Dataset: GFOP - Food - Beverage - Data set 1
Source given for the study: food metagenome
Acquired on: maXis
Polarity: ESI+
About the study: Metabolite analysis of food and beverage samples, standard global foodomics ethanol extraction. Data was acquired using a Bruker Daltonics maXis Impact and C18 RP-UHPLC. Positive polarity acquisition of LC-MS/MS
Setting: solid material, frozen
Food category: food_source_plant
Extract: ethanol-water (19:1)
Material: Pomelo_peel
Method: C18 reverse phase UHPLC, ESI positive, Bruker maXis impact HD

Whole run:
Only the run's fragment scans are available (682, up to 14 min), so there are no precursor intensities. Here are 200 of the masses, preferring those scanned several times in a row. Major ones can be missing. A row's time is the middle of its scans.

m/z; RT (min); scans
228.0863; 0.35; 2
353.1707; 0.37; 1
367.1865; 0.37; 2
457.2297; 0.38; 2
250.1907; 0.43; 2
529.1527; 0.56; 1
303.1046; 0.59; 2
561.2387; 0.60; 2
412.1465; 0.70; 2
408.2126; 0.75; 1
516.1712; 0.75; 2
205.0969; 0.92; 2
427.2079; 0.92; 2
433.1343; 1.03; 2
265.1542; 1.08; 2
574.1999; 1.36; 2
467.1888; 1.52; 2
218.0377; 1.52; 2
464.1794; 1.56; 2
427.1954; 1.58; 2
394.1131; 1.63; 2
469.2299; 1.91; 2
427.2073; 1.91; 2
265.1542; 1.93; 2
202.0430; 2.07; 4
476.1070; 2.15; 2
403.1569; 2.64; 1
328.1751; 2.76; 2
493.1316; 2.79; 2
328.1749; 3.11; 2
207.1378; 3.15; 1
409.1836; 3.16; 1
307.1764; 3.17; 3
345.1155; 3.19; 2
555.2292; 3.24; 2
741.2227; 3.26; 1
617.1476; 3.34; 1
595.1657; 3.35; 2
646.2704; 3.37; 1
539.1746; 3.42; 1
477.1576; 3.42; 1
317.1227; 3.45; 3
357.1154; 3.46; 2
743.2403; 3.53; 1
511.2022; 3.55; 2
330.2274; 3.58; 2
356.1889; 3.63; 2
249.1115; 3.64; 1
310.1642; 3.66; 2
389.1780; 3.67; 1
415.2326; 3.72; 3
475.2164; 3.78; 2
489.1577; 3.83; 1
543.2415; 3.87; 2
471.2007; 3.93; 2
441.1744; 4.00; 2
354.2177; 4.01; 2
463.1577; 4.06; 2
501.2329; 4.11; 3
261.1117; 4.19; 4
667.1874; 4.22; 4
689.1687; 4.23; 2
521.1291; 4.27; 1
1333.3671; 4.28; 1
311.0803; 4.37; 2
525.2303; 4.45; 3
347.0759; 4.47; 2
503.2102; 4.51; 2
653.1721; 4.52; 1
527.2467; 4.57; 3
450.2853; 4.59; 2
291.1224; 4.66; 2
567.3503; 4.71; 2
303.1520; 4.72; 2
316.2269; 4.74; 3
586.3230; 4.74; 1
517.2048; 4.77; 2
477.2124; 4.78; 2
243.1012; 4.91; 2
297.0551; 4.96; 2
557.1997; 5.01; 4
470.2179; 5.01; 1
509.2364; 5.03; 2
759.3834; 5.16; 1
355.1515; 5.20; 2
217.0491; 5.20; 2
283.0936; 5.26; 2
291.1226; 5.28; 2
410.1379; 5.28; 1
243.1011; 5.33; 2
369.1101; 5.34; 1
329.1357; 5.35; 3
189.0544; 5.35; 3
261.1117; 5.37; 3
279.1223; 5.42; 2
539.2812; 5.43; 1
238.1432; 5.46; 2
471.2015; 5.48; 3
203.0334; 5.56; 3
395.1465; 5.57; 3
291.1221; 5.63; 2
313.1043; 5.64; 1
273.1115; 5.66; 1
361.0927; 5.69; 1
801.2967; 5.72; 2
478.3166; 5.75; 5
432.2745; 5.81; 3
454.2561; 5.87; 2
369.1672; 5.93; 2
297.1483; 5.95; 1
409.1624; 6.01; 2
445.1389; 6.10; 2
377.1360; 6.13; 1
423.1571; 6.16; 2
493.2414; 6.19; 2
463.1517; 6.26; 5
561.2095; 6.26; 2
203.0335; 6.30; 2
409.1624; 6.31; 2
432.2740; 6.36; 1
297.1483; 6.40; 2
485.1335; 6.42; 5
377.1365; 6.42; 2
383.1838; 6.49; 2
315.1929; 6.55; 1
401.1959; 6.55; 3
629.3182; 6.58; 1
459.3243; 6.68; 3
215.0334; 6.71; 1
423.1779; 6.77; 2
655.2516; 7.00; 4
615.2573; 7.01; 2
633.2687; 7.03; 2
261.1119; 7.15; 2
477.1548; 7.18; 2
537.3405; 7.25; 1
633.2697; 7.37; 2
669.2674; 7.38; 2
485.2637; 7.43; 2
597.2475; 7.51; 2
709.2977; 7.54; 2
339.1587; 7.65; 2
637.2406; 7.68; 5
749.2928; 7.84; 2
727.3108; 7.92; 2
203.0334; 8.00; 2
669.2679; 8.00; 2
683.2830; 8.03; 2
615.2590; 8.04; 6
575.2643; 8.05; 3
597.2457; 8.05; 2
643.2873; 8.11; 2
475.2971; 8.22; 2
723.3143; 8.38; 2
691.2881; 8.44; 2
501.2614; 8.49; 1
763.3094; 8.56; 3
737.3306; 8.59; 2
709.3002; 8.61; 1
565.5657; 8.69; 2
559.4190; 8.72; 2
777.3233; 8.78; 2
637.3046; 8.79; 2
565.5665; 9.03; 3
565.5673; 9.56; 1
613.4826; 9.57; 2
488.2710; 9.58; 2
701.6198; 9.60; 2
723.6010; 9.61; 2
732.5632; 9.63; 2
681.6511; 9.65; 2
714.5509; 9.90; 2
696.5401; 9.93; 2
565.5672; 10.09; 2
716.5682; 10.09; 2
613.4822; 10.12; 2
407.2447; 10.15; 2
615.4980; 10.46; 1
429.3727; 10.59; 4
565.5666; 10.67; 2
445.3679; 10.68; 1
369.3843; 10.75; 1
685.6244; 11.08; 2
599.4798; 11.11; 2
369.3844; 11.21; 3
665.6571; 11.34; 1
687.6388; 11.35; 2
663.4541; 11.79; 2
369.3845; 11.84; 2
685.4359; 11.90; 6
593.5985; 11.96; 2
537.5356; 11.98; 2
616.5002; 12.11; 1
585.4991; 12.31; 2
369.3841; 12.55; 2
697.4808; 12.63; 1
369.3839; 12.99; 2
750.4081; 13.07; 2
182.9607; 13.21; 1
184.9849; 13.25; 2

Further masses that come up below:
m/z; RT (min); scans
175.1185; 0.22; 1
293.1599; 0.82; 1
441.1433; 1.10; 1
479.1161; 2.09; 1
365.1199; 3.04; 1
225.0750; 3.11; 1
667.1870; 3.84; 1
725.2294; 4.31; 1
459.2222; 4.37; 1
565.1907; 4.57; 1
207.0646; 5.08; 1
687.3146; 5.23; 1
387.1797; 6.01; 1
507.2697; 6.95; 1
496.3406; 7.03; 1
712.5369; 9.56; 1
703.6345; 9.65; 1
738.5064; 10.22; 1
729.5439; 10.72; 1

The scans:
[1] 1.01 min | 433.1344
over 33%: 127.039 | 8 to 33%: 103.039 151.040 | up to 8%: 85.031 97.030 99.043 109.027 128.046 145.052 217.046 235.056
Putatively Licoagroside B (C18H24O12, [M+H]+): C(OC(=O)CC(C)(O)CC(=O)O)C1OC(Oc2c(C)occc2=O)C(O)C(O)C1O No standard was run, so an isomer is possible.
Peaks: 99.043 C5H7O2+ | 103.039 C4H7O3+ | 127.039 C6H7O3+

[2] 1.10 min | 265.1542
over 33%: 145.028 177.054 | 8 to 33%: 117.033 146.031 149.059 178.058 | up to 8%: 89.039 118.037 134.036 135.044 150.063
Level 2: Feruloylputrescine | C14H20N2O3 | [M+H]+ | COc1cc(C=CC(=O)NCCCCN)ccc1O.
Peaks: 89.039 C7H5+ | 117.033 C8H5O+ | 135.044 C8H7O2+ | 145.028 C9H5O2+ | 149.059 C9H9O2+ (*C=Cc1ccc(O)c(OC)c1) | 177.054 C10H9O3+ feruloyl acylium

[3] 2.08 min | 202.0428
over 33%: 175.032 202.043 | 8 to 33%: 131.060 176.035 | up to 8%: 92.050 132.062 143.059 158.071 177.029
[M+H]+ of Thiabendazole (C10H7N3S); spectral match. c1ccc2[nH]c(-c3cscn3)nc2c1.
Peaks: 92.050 C6H6N+ | 131.060 C8H7N2+ (loss of C2HNS) | 143.059 C9H7N2+ (loss of CHNS) | 158.071 C9H8N3+ (loss of CS) | 175.032 C9H7N2S+ (loss of HCN) | 202.043 C10H8N3S+ (precursor)

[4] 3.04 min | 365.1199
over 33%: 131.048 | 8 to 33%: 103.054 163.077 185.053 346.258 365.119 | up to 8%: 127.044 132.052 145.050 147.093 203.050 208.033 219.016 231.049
[M+Na]+ of C16H22O8; a weak lead is COc1cc(C=CCOC2OC(CO)C(O)C(O)C2O)ccc1O or something close to it.
Peaks: 103.054 C8H7+ | 131.048 C9H7O+ | 145.050 C6H9O4+ | 231.049 C9H11O7+ | 365.119 C16H22NaO8+ (precursor)

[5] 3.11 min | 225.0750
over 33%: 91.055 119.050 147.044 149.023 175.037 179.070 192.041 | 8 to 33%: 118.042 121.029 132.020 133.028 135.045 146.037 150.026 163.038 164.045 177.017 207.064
[M+H]+ of C11H12O5; best candidate, uncertain: Sinapic acid, COc1cc(C=CC(=O)O)cc(OC)c1O.
Peaks: 91.055 C7H7+ | 119.050 C8H7O+ | 121.029 C7H5O2+ | 133.028 C8H5O2+ (loss of C3H8O3) | 135.045 C8H7O2+ (loss of C3H6O3) | 146.037 C9H6O2+• | 147.044 C9H7O2+ (loss of C2H6O3) | 149.023 C8H5O3+ (loss of C3H8O2) | 163.038 C9H7O3+ (loss of C2H6O2) | 177.017 C9H5O4+ | 179.070 C10H11O3+ (loss of CH2O2) | 192.041 C10H8O4+• | 207.064 C11H11O4+ (loss of H2O)
Ranked candidates for C11H12O5 [M+H]+: 56% Sinapic acid, COc1cc(C=CC(=O)O)cc(OC)c1O | 8% 3-(3-hydroxy-4,5-dimethoxyphenyl)prop-2-enoic acid, COc1cc(C=CC(=O)O)cc(O)c1OC | 36% none of these

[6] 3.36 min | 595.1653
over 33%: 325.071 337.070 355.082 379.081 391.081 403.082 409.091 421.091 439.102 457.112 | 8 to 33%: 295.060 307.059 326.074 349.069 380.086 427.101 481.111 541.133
[M+H]+ of Vicenin 2 (C27H30O15); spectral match. O=c1cc(-c2ccc(O)cc2)oc2c(C3OC(CO)C(O)C(O)C3O)c(O)c(C3OC(CO)C(O)C(O)C3O)c(O)c12 Alternative with the same formula: 5,7-dihydroxy-3-(4-hydroxyphenyl)-6,8-bis[3,4,5-trihydroxy-6-(hydroxymethyl)oxan-2-yl]chromen-4-one (O=c1c(-c2ccc(O)cc2)coc2c(C3OC(CO)C(O)C(O)C3O)c(O)c(C3OC(CO)C(O)C(O)C3O)c(O)c12).
Peaks: 295.060 C17H11O5+ | 307.059 C18H11O5+ | 325.071 C18H13O6+ | 337.070 C19H13O6+ | 355.082 C19H15O7+ | 427.101 C22H19O9+ | 457.112 C23H21O10+ | 481.111 C25H21O10+ | 541.133 C27H25O12+ (loss of 3 H2O)

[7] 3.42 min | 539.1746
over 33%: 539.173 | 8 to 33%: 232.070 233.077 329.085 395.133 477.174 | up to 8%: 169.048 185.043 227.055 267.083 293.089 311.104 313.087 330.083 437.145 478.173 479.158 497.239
[M+Na]+ of C23H32O13; a weak lead is COc1cc(C=CCO)cc(OC)c1OC1OC(COC(=O)CC(C)(O)CC(=O)O)C(O)C(O)C1O or something close to it.
Peaks: 169.048 C6H10NaO4+ | 185.043 C8H9O5+ | 227.055 C10H11O6+ | 232.070 C11H13NaO4+• | 267.083 C11H16NaO6+ | 395.133 C19H23O9+ | 437.145 C21H25O10+ | 539.173 C23H32NaO13+ (precursor)

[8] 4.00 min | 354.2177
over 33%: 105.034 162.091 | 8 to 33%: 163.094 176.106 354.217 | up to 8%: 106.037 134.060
Likely N-[4-(3-benzamidopropylamino)butyl]benzamide, O=C(NCCCCNCCCNC(=O)c1ccccc1)c1ccccc1 (C21H27N3O2, [M+H]+).
Peaks: 105.034 C7H5O+ benzoyl | 134.060 C8H8NO+ (*CNC(=O)c1ccccc1) | 162.091 C10H12NO+ (*CCCNC(=O)c1ccccc1) | 176.106 C11H14NO+ (*CCCCNC(=O)c1ccccc1) | 354.217 C21H28N3O2+ (precursor)
Ranked candidates for C21H27N3O2 [M+H]+: 72% N-[4-(3-benzamidopropylamino)butyl]benzamide, O=C(NCCCCNCCCNC(=O)c1ccccc1)c1ccccc1 | 28% none of these

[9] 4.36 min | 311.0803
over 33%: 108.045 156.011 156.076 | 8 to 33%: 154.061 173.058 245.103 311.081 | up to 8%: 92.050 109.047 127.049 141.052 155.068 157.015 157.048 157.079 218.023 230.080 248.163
Likely Sulfadimethoxine, COc1cc(NS(=O)(=O)c2ccc(N)cc2)nc(OC)n1 (C12H14N4O4S, [M+H]+).
Peaks: 92.050 C6H6N+ (*c1ccc(N)cc1) | 108.045 C6H6NO+ | 154.061 C6H8N3O2+ (*Nc1cc(OC)nc(OC)n1) | 156.011 C6H6NO2S+ (*S(=O)(=O)c1ccc(N)cc1) | 156.076 C6H10N3O2+ (*Nc1cc(OC)nc(OC)n1) | 218.023 C6H8N3O4S+ (*S(=O)(=O)Nc1cc(OC)nc(OC)n1) | 245.103 C12H13N4O2+ (loss of H2O2S) | 311.081 C12H15N4O4S+ (precursor)
Ranked candidates for C12H14N4O4S [M+H]+: 78% Sulfadimethoxine, COc1cc(NS(=O)(=O)c2ccc(N)cc2)nc(OC)n1 | 9% sulphamoprine, COc1cc(OC)nc(NS(=O)(=O)c2ccc(N)cc2)n1 | 5% Sulfadoxine, COc1ncnc(NS(=O)(=O)c2ccc(N)cc2)c1OC | 8% none of these

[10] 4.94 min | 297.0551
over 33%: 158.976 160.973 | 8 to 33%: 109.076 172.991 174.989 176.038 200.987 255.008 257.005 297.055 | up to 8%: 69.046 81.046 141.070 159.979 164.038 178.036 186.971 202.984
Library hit: imazalil; C14H14Cl2N2O; [M+H]+; c1cncn1CC(OCC=C)c1ccc(Cl)cc1Cl.
Peaks: 109.076 C6H9N2+ | 141.070 C11H9+ | 158.976 C7H5Cl2+ | 172.991 C8H7Cl2+ | 176.038 C11H9Cl+• | 186.971 C8H5Cl2O+ | 200.987 C9H7Cl2O+ (loss of C5H8N2) | 255.008 C11H9Cl2N2O+ (loss of C3H6) | 297.055 C14H15Cl2N2O+ (precursor)

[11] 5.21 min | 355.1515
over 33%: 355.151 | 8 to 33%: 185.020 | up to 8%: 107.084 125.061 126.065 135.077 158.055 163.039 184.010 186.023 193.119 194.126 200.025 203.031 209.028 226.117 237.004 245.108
[M+Na]+ of C19H24O5; best candidate, uncertain: Marmin, CC(=CCOc1ccc2ccc(=O)oc2c1)CCC(O)C(C)(C)O.
Peaks: 163.039 C9H7O3+ | 185.020 C9H6NaO3+ | 193.119 C10H18NaO2+ | 203.031 C9H8NaO4+ | 355.151 C19H24NaO5+ (precursor)
Ranked candidates for C19H24O5 [M+Na]+: 66% Marmin, CC(=CCOc1ccc2ccc(=O)oc2c1)CCC(O)C(C)(C)O | 34% none of these

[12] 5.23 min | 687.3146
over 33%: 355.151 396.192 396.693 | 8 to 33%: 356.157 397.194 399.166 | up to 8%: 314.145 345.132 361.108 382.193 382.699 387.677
Elutes with scan 11, and the two masses fit one molecule, C19H24O5, as [M+Na]+ there and [2M+Na]+ here. [2M+Na]+ of C19H24O5; best candidate, uncertain: Marmin, CC(=CCOc1ccc2ccc(=O)oc2c1)CCC(O)C(C)(C)O. This ion alone may not settle the call.
Peaks: 355.151 C19H24NaO5+ | 396.192 C24H28O5+•

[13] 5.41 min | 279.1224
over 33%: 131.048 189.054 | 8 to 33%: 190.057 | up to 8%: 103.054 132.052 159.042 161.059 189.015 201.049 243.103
Level 2: Meranzin | C15H18O5 | [M+H]+ | COc1ccc2ccc(=O)oc2c1CC(O)C(C)(C)O.
Peaks: 131.048 C9H7O+ | 161.059 C10H9O2+ | 189.054 C11H9O3+ (*Cc1c(OC)ccc2ccc(=O)oc12)

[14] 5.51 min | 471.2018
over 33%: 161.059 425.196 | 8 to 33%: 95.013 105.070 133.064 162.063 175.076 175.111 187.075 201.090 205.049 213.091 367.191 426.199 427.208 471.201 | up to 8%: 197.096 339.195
C26H30O8, [M+H]+: Limonin or an isomer (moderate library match). CC1(C)OC2CC(=O)OCC23C1CC(=O)C1(C)C3CCC2(C)C(c3ccoc3)OC(=O)C3OC321.
Peaks: 95.013 C5H3O2+ | 105.070 C8H9+ | 133.064 C9H9O+ | 161.059 C10H9O2+ | 175.076 C11H11O2+ | 175.111 C12H15O+ | 187.075 C12H11O2+ | 197.096 C14H13O+ | 205.049 C11H9O4+ | 213.091 C14H13O2+ | 339.195 C22H27O3+ | 425.196 C25H29O6+ (loss of CH2O2) | 471.201 C26H31O8+ (precursor)

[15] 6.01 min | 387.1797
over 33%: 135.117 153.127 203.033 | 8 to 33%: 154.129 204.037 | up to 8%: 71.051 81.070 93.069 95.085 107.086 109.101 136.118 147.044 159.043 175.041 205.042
[M+H]+ of C22H26O6; a weak lead is COC(CCC(C)=CCOc1c2ccoc2cc2oc(=O)ccc12)C(C)(C)O or something close to it.
Peaks: 107.086 C8H11+ | 135.117 C10H15+ | 147.044 C9H7O2+ | 153.127 C10H17O+ | 203.033 C11H7O4+

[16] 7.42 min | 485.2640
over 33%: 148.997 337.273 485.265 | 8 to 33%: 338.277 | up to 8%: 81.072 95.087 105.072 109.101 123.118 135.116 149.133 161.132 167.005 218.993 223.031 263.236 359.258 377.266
[M+Na]+ of C23H43O7P; a weak lead is CCCCCC=CCC=CCCCCCCCC(=O)OCC(O)COP(=O)(O)OCC or something close to it. Class: Glycerophospholipids.
Peaks: 109.101 C8H13+ | 148.997 C2H7NaO4P+ | 161.132 C12H17+ | 337.273 C21H37O3+ | 377.266 C21H38NaO4+ | 485.265 C23H43NaO7P+ (precursor)
Ranked candidates for C23H43O7P [M+Na]+: 35% CCCCCC=CCC=CCCCCCCCC(=O)OCC(O)COP(=O)(O)OCC | 7% CCCCCC=CCC=CCCCCCCCC(=O)OCC(O)COP(=O)(OC)OC (in silico) | 58% none of these

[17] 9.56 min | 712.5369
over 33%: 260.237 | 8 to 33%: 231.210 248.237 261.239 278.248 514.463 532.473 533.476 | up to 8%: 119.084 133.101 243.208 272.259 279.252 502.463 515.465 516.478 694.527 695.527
Tentatively the lipid HexCer 34:3;O3 (C40H73NO9, [M+H]+).
Peaks: 231.210 C17H27+ | 248.237 C17H30N+ | 260.237 C18H30N+ | 278.248 C18H32NO+ | 514.463 C34H60NO2+ | 516.478 C34H62NO2+ | 532.473 C34H62NO3+ | 694.527 C40H72NO8+ (loss of H2O)

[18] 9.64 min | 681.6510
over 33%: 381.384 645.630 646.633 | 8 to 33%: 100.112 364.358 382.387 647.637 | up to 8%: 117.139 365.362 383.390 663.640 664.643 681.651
[M+H]+ of C42H84N2O4; a weak lead is CCCCCCC(O)CCCCCCCCCCC(=O)NCCCCCCNC(=O)CCCCCCCCCCC(O)CCCCCC or something close to it.
Peaks: 100.112 C6H14N+ | 364.358 C24H46NO+ | 381.384 C24H49N2O+ | 645.630 C42H81N2O2+ (loss of 2 H2O) | 663.640 C42H83N2O3+ (loss of H2O) | 681.651 C42H85N2O4+ (precursor)

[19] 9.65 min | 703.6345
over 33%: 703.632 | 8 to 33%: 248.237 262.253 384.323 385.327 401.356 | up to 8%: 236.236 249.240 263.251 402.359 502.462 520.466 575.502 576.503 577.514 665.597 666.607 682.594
Appears at about the same time as scan 18, and the two masses fit one molecule, C42H84N2O4, as [M+H]+ there and [M+Na]+ here. From this scan alone: [M+H]+ of C44H82N2O4; a weak lead is CCCCCCCCC=CCCCCCCCC(=O)OCC(CN1CCN(C)CC1)OC(=O)CCCCCCCC=CCCCCCCCC or something close to it. A better scan would help confirm this.
Peaks: 248.237 C17H30N+ | 262.253 C18H32N+ | 502.462 C33H60NO2+ | 575.502 C37H67O4+ | 666.607 C44H78N2O2+• | 703.632 C44H83N2O4+ (precursor)

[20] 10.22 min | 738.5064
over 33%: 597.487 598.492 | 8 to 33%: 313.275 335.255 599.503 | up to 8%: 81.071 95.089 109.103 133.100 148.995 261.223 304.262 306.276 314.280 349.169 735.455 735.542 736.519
phosphatidylethanolamine; PE 36:5; C41H72NO8P; [M+H]+.
Peaks: 81.071 C6H9+ | 597.487 C39H65O4+ | 599.503 C39H67O4+

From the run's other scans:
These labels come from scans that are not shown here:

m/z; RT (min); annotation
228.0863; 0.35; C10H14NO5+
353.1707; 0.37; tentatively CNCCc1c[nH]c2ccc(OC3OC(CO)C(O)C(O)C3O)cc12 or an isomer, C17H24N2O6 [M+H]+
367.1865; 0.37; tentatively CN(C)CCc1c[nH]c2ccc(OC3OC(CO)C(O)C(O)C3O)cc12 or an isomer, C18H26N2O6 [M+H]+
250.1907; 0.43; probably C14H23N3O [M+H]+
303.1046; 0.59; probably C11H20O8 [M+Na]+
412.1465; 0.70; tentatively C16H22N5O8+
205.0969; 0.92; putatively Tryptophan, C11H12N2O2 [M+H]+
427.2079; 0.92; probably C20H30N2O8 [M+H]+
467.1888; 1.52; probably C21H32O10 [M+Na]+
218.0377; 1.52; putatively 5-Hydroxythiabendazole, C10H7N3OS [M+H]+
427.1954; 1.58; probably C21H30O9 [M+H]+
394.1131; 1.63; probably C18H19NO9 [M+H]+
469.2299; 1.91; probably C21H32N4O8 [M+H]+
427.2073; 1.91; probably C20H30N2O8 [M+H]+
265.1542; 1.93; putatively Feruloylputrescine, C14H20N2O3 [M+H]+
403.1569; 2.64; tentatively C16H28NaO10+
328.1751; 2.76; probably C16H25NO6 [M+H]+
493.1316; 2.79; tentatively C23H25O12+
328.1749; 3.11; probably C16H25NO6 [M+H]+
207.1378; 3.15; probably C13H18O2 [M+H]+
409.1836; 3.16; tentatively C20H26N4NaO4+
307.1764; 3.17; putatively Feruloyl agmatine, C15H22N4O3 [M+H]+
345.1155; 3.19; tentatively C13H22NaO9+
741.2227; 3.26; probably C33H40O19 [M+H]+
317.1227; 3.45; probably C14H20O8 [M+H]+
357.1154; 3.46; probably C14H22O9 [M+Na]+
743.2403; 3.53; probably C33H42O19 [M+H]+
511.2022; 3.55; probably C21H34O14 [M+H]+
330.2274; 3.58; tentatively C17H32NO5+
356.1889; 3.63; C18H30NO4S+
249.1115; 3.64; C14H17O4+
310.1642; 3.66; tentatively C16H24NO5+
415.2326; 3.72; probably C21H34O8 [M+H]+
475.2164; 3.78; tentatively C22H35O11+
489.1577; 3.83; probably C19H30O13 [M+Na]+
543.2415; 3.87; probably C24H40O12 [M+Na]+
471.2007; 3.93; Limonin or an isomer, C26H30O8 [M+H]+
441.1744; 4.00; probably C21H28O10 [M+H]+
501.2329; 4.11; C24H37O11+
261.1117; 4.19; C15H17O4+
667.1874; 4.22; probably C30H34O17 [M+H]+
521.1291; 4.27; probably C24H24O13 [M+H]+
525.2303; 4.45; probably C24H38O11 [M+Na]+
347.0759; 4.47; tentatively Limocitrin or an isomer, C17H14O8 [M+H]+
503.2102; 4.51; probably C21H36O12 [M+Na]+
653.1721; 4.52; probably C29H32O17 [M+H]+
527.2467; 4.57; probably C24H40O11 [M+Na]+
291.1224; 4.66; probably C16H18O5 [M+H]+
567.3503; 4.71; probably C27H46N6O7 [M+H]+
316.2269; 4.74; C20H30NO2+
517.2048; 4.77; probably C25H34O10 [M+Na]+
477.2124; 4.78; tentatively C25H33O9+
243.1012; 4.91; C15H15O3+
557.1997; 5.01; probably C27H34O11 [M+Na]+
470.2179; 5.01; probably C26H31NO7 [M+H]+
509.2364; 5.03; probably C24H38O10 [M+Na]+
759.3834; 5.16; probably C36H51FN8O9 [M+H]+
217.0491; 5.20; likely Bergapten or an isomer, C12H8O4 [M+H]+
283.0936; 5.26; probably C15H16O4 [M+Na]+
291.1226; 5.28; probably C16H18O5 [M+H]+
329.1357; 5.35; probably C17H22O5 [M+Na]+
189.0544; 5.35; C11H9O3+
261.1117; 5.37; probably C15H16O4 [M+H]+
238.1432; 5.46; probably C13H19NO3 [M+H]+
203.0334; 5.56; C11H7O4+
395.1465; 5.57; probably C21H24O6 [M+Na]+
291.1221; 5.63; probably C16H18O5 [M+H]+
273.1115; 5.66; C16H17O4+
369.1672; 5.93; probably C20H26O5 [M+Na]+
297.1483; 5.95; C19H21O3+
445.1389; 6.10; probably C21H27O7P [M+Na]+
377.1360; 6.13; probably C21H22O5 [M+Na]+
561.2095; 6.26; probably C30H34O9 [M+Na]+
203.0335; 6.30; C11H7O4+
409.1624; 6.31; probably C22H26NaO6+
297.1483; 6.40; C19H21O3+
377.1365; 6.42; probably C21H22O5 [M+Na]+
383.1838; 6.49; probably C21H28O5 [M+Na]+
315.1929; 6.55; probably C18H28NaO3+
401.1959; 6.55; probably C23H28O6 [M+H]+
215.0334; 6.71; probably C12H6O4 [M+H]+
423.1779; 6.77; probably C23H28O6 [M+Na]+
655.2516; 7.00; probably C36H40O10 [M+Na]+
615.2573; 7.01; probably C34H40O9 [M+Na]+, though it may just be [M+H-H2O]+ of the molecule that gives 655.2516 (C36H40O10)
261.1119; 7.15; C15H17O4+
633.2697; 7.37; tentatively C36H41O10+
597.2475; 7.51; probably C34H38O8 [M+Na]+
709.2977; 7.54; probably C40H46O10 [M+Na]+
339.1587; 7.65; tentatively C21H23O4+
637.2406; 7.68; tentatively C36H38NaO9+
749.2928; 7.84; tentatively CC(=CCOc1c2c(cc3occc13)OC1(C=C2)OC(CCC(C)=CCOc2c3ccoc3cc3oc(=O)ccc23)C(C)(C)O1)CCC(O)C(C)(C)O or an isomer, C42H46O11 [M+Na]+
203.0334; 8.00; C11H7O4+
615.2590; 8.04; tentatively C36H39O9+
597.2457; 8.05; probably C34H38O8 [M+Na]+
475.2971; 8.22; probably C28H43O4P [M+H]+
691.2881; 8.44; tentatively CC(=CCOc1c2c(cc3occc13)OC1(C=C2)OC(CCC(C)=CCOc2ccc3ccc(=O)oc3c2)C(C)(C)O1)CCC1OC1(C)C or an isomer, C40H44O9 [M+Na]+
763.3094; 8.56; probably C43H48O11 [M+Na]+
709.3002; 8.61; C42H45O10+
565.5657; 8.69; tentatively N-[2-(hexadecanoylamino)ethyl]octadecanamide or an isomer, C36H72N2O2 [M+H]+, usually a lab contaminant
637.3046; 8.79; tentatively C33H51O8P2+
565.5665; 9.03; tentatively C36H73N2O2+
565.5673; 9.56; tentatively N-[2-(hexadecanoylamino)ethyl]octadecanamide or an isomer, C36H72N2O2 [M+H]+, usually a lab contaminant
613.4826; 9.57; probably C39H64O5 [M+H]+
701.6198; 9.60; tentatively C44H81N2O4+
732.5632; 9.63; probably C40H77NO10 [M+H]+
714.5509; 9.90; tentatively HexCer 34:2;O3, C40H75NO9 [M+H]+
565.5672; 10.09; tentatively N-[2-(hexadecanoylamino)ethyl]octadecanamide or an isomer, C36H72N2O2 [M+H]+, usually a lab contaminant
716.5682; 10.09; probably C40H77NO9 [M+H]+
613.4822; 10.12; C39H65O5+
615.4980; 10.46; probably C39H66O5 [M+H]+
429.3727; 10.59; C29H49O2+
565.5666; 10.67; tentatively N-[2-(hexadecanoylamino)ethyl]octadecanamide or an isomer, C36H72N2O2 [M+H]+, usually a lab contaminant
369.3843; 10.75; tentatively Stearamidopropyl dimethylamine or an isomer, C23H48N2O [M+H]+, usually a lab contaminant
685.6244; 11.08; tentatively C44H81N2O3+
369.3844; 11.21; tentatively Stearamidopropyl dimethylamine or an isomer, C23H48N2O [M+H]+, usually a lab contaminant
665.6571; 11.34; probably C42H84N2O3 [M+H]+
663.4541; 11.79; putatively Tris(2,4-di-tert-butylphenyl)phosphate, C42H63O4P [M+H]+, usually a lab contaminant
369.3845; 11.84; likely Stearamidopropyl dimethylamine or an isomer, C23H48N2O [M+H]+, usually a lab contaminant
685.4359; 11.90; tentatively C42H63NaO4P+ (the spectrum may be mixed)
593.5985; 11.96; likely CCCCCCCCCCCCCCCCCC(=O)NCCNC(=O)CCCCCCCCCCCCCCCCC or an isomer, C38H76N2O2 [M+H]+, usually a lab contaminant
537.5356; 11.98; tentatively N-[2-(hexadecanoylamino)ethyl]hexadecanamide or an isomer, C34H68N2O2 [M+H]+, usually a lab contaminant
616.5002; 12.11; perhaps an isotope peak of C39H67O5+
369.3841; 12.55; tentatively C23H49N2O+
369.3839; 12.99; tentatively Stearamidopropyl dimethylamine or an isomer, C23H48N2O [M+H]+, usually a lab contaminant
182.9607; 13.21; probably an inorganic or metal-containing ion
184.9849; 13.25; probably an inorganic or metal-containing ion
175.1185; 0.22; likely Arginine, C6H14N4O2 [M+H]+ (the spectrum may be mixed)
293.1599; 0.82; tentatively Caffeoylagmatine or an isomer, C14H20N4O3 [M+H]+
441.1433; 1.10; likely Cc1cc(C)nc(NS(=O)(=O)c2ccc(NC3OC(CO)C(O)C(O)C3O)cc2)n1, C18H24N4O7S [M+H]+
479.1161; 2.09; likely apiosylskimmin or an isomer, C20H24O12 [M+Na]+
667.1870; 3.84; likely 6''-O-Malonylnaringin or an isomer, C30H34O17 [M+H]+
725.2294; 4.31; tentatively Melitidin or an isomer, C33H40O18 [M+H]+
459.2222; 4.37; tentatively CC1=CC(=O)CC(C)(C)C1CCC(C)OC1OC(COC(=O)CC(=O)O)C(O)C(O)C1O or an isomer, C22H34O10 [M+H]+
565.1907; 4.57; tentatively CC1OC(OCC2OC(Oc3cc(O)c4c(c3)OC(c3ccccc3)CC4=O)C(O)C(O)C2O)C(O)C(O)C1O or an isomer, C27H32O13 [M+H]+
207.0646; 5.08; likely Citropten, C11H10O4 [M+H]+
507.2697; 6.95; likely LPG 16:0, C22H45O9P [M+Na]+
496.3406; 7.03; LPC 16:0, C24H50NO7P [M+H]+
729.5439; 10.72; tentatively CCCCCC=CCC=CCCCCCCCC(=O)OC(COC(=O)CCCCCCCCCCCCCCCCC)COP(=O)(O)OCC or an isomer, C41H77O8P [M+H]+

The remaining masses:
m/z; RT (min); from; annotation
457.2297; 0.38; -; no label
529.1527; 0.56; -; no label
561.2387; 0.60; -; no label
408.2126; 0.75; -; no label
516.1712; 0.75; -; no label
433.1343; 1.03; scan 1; putatively Licoagroside B or an isomer, C18H24O12 [M+H]+
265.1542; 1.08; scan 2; putatively Feruloylputrescine, C14H20N2O3 [M+H]+
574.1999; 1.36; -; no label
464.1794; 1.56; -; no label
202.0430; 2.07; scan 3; putatively Thiabendazole, C10H7N3S [M+H]+
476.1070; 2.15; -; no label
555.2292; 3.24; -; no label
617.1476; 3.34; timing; probably [M+Na]+ of the molecule that gives 595.1657 (putatively Vicenin 2 or an isomer)
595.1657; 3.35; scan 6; putatively Vicenin 2 or an isomer, C27H30O15 [M+H]+
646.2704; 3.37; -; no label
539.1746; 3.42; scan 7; tentatively COc1cc(C=CCO)cc(OC)c1OC1OC(COC(=O)CC(C)(O)CC(=O)O)C(O)C(O)C1O or an isomer, C23H32O13 [M+Na]+
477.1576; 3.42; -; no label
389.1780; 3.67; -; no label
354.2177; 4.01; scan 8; likely N-[4-(3-benzamidopropylamino)butyl]benzamide, C21H27N3O2 [M+H]+
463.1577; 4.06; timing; probably [M+Na]+ of the molecule that gives 441.1744 (C21H28O10)
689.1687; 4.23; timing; probably [M+Na]+ of the molecule that gives 667.1874 (C30H34O17)
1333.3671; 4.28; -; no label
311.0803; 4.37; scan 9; likely Sulfadimethoxine, C12H14N4O4S [M+H]+, often an added standard
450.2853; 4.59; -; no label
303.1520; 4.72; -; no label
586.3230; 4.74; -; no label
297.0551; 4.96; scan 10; putatively imazalil, C14H14Cl2N2O [M+H]+
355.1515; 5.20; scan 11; tentatively Marmin, C19H24O5 [M+Na]+
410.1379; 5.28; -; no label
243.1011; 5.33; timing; probably [M+H-H2O]+ of the molecule that gives 283.0936 (C15H16O4)
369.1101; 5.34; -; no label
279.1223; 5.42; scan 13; putatively Meranzin, C15H18O5 [M+H]+
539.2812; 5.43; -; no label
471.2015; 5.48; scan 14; tentatively Limonin or an isomer, C26H30O8 [M+H]+
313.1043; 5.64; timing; probably [M+Na]+ of the molecule that gives 291.1221 (C16H18O5)
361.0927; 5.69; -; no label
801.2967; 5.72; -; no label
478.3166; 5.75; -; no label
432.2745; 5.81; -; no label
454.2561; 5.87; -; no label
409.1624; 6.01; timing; probably [M+Na]+ of the molecule that gives 387.1797 (C22H26O6)
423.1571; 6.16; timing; probably [M+H]+ of the molecule that gives 445.1389 (C21H27O7P)
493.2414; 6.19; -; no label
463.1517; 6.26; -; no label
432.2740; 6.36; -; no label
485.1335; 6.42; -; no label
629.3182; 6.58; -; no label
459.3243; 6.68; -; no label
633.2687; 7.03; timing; probably [M+H]+ of the molecule that gives 655.2516 (C36H40O10)
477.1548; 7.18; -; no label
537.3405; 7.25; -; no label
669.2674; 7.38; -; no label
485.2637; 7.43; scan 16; tentatively CCCCCC=CCC=CCCCCCCCC(=O)OCC(O)COP(=O)(O)OCC or an isomer, C23H43O7P [M+Na]+
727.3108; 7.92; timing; probably [M+H]+ of the molecule that gives 749.2928 (C42H46O11)
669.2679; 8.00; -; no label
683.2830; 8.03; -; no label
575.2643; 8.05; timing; probably [M+H]+ of the molecule that gives 597.2457 (C34H38O8)
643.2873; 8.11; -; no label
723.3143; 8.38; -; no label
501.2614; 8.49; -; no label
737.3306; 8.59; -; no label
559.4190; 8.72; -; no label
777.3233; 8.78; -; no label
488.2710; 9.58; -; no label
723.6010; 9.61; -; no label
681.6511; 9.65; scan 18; tentatively CCCCCCC(O)CCCCCCCCCCC(=O)NCCCCCCNC(=O)CCCCCCCCCCC(O)CCCCCC or an isomer, C42H84N2O4 [M+H]+, usually a lab contaminant
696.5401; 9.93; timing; probably [M+H-H2O]+ of the molecule that gives 714.5509 (tentatively HexCer 34:2;O3)
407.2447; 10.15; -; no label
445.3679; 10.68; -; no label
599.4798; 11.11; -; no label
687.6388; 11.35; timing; probably [M+Na]+ of the molecule that gives 665.6571 (C42H84N2O3)
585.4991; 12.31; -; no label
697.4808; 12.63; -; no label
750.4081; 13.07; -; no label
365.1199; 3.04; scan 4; tentatively COc1cc(C=CCOC2OC(CO)C(O)C(O)C2O)ccc1O or an isomer, C16H22O8 [M+Na]+
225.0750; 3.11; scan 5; tentatively Sinapic acid, C11H12O5 [M+H]+
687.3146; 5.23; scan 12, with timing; probably [2M+Na]+ of the molecule that gives 355.1515 (tentatively Marmin)
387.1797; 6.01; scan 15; tentatively COC(CCC(C)=CCOc1c2ccoc2cc2oc(=O)ccc12)C(C)(C)O or an isomer, C22H26O6 [M+H]+
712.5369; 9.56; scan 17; tentatively HexCer 34:3;O3, C40H73NO9 [M+H]+
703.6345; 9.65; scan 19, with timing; tentatively CCCCCCCCC=CCCCCCCCC(=O)OCC(CN1CCN(C)CC1)OC(=O)CCCCCCCC=CCCCCCCCC or an isomer, C44H82N2O4 [M+H]+, though it may just be [M+Na]+ of the molecule that gives 681.6511 (C42H84N2O4), usually a lab contaminant
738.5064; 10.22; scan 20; PE 36:5, C41H72NO8P [M+H]+

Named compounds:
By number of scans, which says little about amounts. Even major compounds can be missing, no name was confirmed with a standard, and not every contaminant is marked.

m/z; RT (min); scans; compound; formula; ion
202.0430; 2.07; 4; putatively Thiabendazole; C10H7N3S; [M+H]+
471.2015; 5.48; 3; tentatively Limonin or an isomer; C26H30O8; [M+H]+
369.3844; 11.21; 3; tentatively Stearamidopropyl dimethylamine or an isomer, usually a lab contaminant; C23H48N2O; [M+H]+
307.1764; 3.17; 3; putatively Feruloyl agmatine; C15H22N4O3; [M+H]+
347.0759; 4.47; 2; tentatively Limocitrin or an isomer; C17H14O8; [M+H]+
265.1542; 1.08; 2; putatively Feruloylputrescine; C14H20N2O3; [M+H]+
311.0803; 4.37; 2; likely Sulfadimethoxine, often an added standard; C12H14N4O4S; [M+H]+
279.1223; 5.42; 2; putatively Meranzin; C15H18O5; [M+H]+
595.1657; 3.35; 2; putatively Vicenin 2 or an isomer; C27H30O15; [M+H]+
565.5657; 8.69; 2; tentatively N-[2-(hexadecanoylamino)ethyl]octadecanamide or an isomer, usually a lab contaminant; C36H72N2O2; [M+H]+
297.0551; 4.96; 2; putatively imazalil; C14H14Cl2N2O; [M+H]+
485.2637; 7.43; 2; tentatively CCCCCC=CCC=CCCCCCCCC(=O)OCC(O)COP(=O)(O)OCC or an isomer; C23H43O7P; [M+Na]+
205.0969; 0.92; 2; putatively Tryptophan; C11H12N2O2; [M+H]+
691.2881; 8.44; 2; tentatively CC(=CCOc1c2c(cc3occc13)OC1(C=C2)OC(CCC(C)=CCOc2ccc3ccc(=O)oc3c2)C(C)(C)O1)CCC1OC1(C)C or an isomer; C40H44O9; [M+Na]+
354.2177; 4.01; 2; likely N-[4-(3-benzamidopropylamino)butyl]benzamide; C21H27N3O2; [M+H]+
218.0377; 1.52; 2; putatively 5-Hydroxythiabendazole; C10H7N3OS; [M+H]+
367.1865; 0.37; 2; tentatively CN(C)CCc1c[nH]c2ccc(OC3OC(CO)C(O)C(O)C3O)cc12 or an isomer; C18H26N2O6; [M+H]+
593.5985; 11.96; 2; likely CCCCCCCCCCCCCCCCCC(=O)NCCNC(=O)CCCCCCCCCCCCCCCCC or an isomer, usually a lab contaminant; C38H76N2O2; [M+H]+
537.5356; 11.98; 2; tentatively N-[2-(hexadecanoylamino)ethyl]hexadecanamide or an isomer, usually a lab contaminant; C34H68N2O2; [M+H]+
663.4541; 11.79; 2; putatively Tris(2,4-di-tert-butylphenyl)phosphate, usually a lab contaminant; C42H63O4P; [M+H]+
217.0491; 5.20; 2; likely Bergapten or an isomer; C12H8O4; [M+H]+
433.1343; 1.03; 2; putatively Licoagroside B or an isomer; C18H24O12; [M+H]+
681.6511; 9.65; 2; tentatively CCCCCCC(O)CCCCCCCCCCC(=O)NCCCCCCNC(=O)CCCCCCCCCCC(O)CCCCCC or an isomer, usually a lab contaminant; C42H84N2O4; [M+H]+
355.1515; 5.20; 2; tentatively Marmin; C19H24O5; [M+Na]+
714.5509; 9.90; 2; tentatively HexCer 34:2;O3; C40H75NO9; [M+H]+
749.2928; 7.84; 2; tentatively CC(=CCOc1c2c(cc3occc13)OC1(C=C2)OC(CCC(C)=CCOc2c3ccoc3cc3oc(=O)ccc23)C(C)(C)O1)CCC(O)C(C)(C)O or an isomer; C42H46O11; [M+Na]+
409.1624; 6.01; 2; tentatively COC(CCC(C)=CCOc1c2ccoc2cc2oc(=O)ccc12)C(C)(C)O or an isomer; C22H26O6; probably [M+Na]+
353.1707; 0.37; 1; tentatively CNCCc1c[nH]c2ccc(OC3OC(CO)C(O)C(O)C3O)cc12 or an isomer; C17H24N2O6; [M+H]+
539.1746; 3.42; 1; tentatively COc1cc(C=CCO)cc(OC)c1OC1OC(COC(=O)CC(C)(O)CC(=O)O)C(O)C(O)C1O or an isomer; C23H32O13; [M+Na]+
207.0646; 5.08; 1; likely Citropten; C11H10O4; [M+H]+
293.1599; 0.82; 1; tentatively Caffeoylagmatine or an isomer; C14H20N4O3; [M+H]+
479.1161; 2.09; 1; likely apiosylskimmin or an isomer; C20H24O12; [M+Na]+
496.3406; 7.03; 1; LPC 16:0; C24H50NO7P; [M+H]+
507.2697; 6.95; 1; likely LPG 16:0; C22H45O9P; [M+Na]+
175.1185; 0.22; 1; likely Arginine (the spectrum may be mixed); C6H14N4O2; [M+H]+
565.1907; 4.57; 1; tentatively CC1OC(OCC2OC(Oc3cc(O)c4c(c3)OC(c3ccccc3)CC4=O)C(O)C(O)C2O)C(O)C(O)C1O or an isomer; C27H32O13; [M+H]+
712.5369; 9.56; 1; tentatively HexCer 34:3;O3; C40H73NO9; [M+H]+
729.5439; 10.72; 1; tentatively CCCCCC=CCC=CCCCCCCCC(=O)OC(COC(=O)CCCCCCCCCCCCCCCCC)COP(=O)(O)OCC or an isomer; C41H77O8P; [M+H]+
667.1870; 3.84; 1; likely 6''-O-Malonylnaringin or an isomer; C30H34O17; [M+H]+
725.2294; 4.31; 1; tentatively Melitidin or an isomer; C33H40O18; [M+H]+
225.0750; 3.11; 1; tentatively Sinapic acid; C11H12O5; [M+H]+
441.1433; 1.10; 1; likely Cc1cc(C)nc(NS(=O)(=O)c2ccc(NC3OC(CO)C(O)C(O)C3O)cc2)n1; C18H24N4O7S; [M+H]+
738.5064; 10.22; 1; PE 36:5; C41H72NO8P; [M+H]+
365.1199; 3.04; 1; tentatively COc1cc(C=CCOC2OC(CO)C(O)C(O)C2O)ccc1O or an isomer; C16H22O8; [M+Na]+
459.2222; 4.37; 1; tentatively CC1=CC(=O)CC(C)(C)C1CCC(C)OC1OC(COC(=O)CC(=O)O)C(O)C(O)C1O or an isomer; C22H34O10; [M+H]+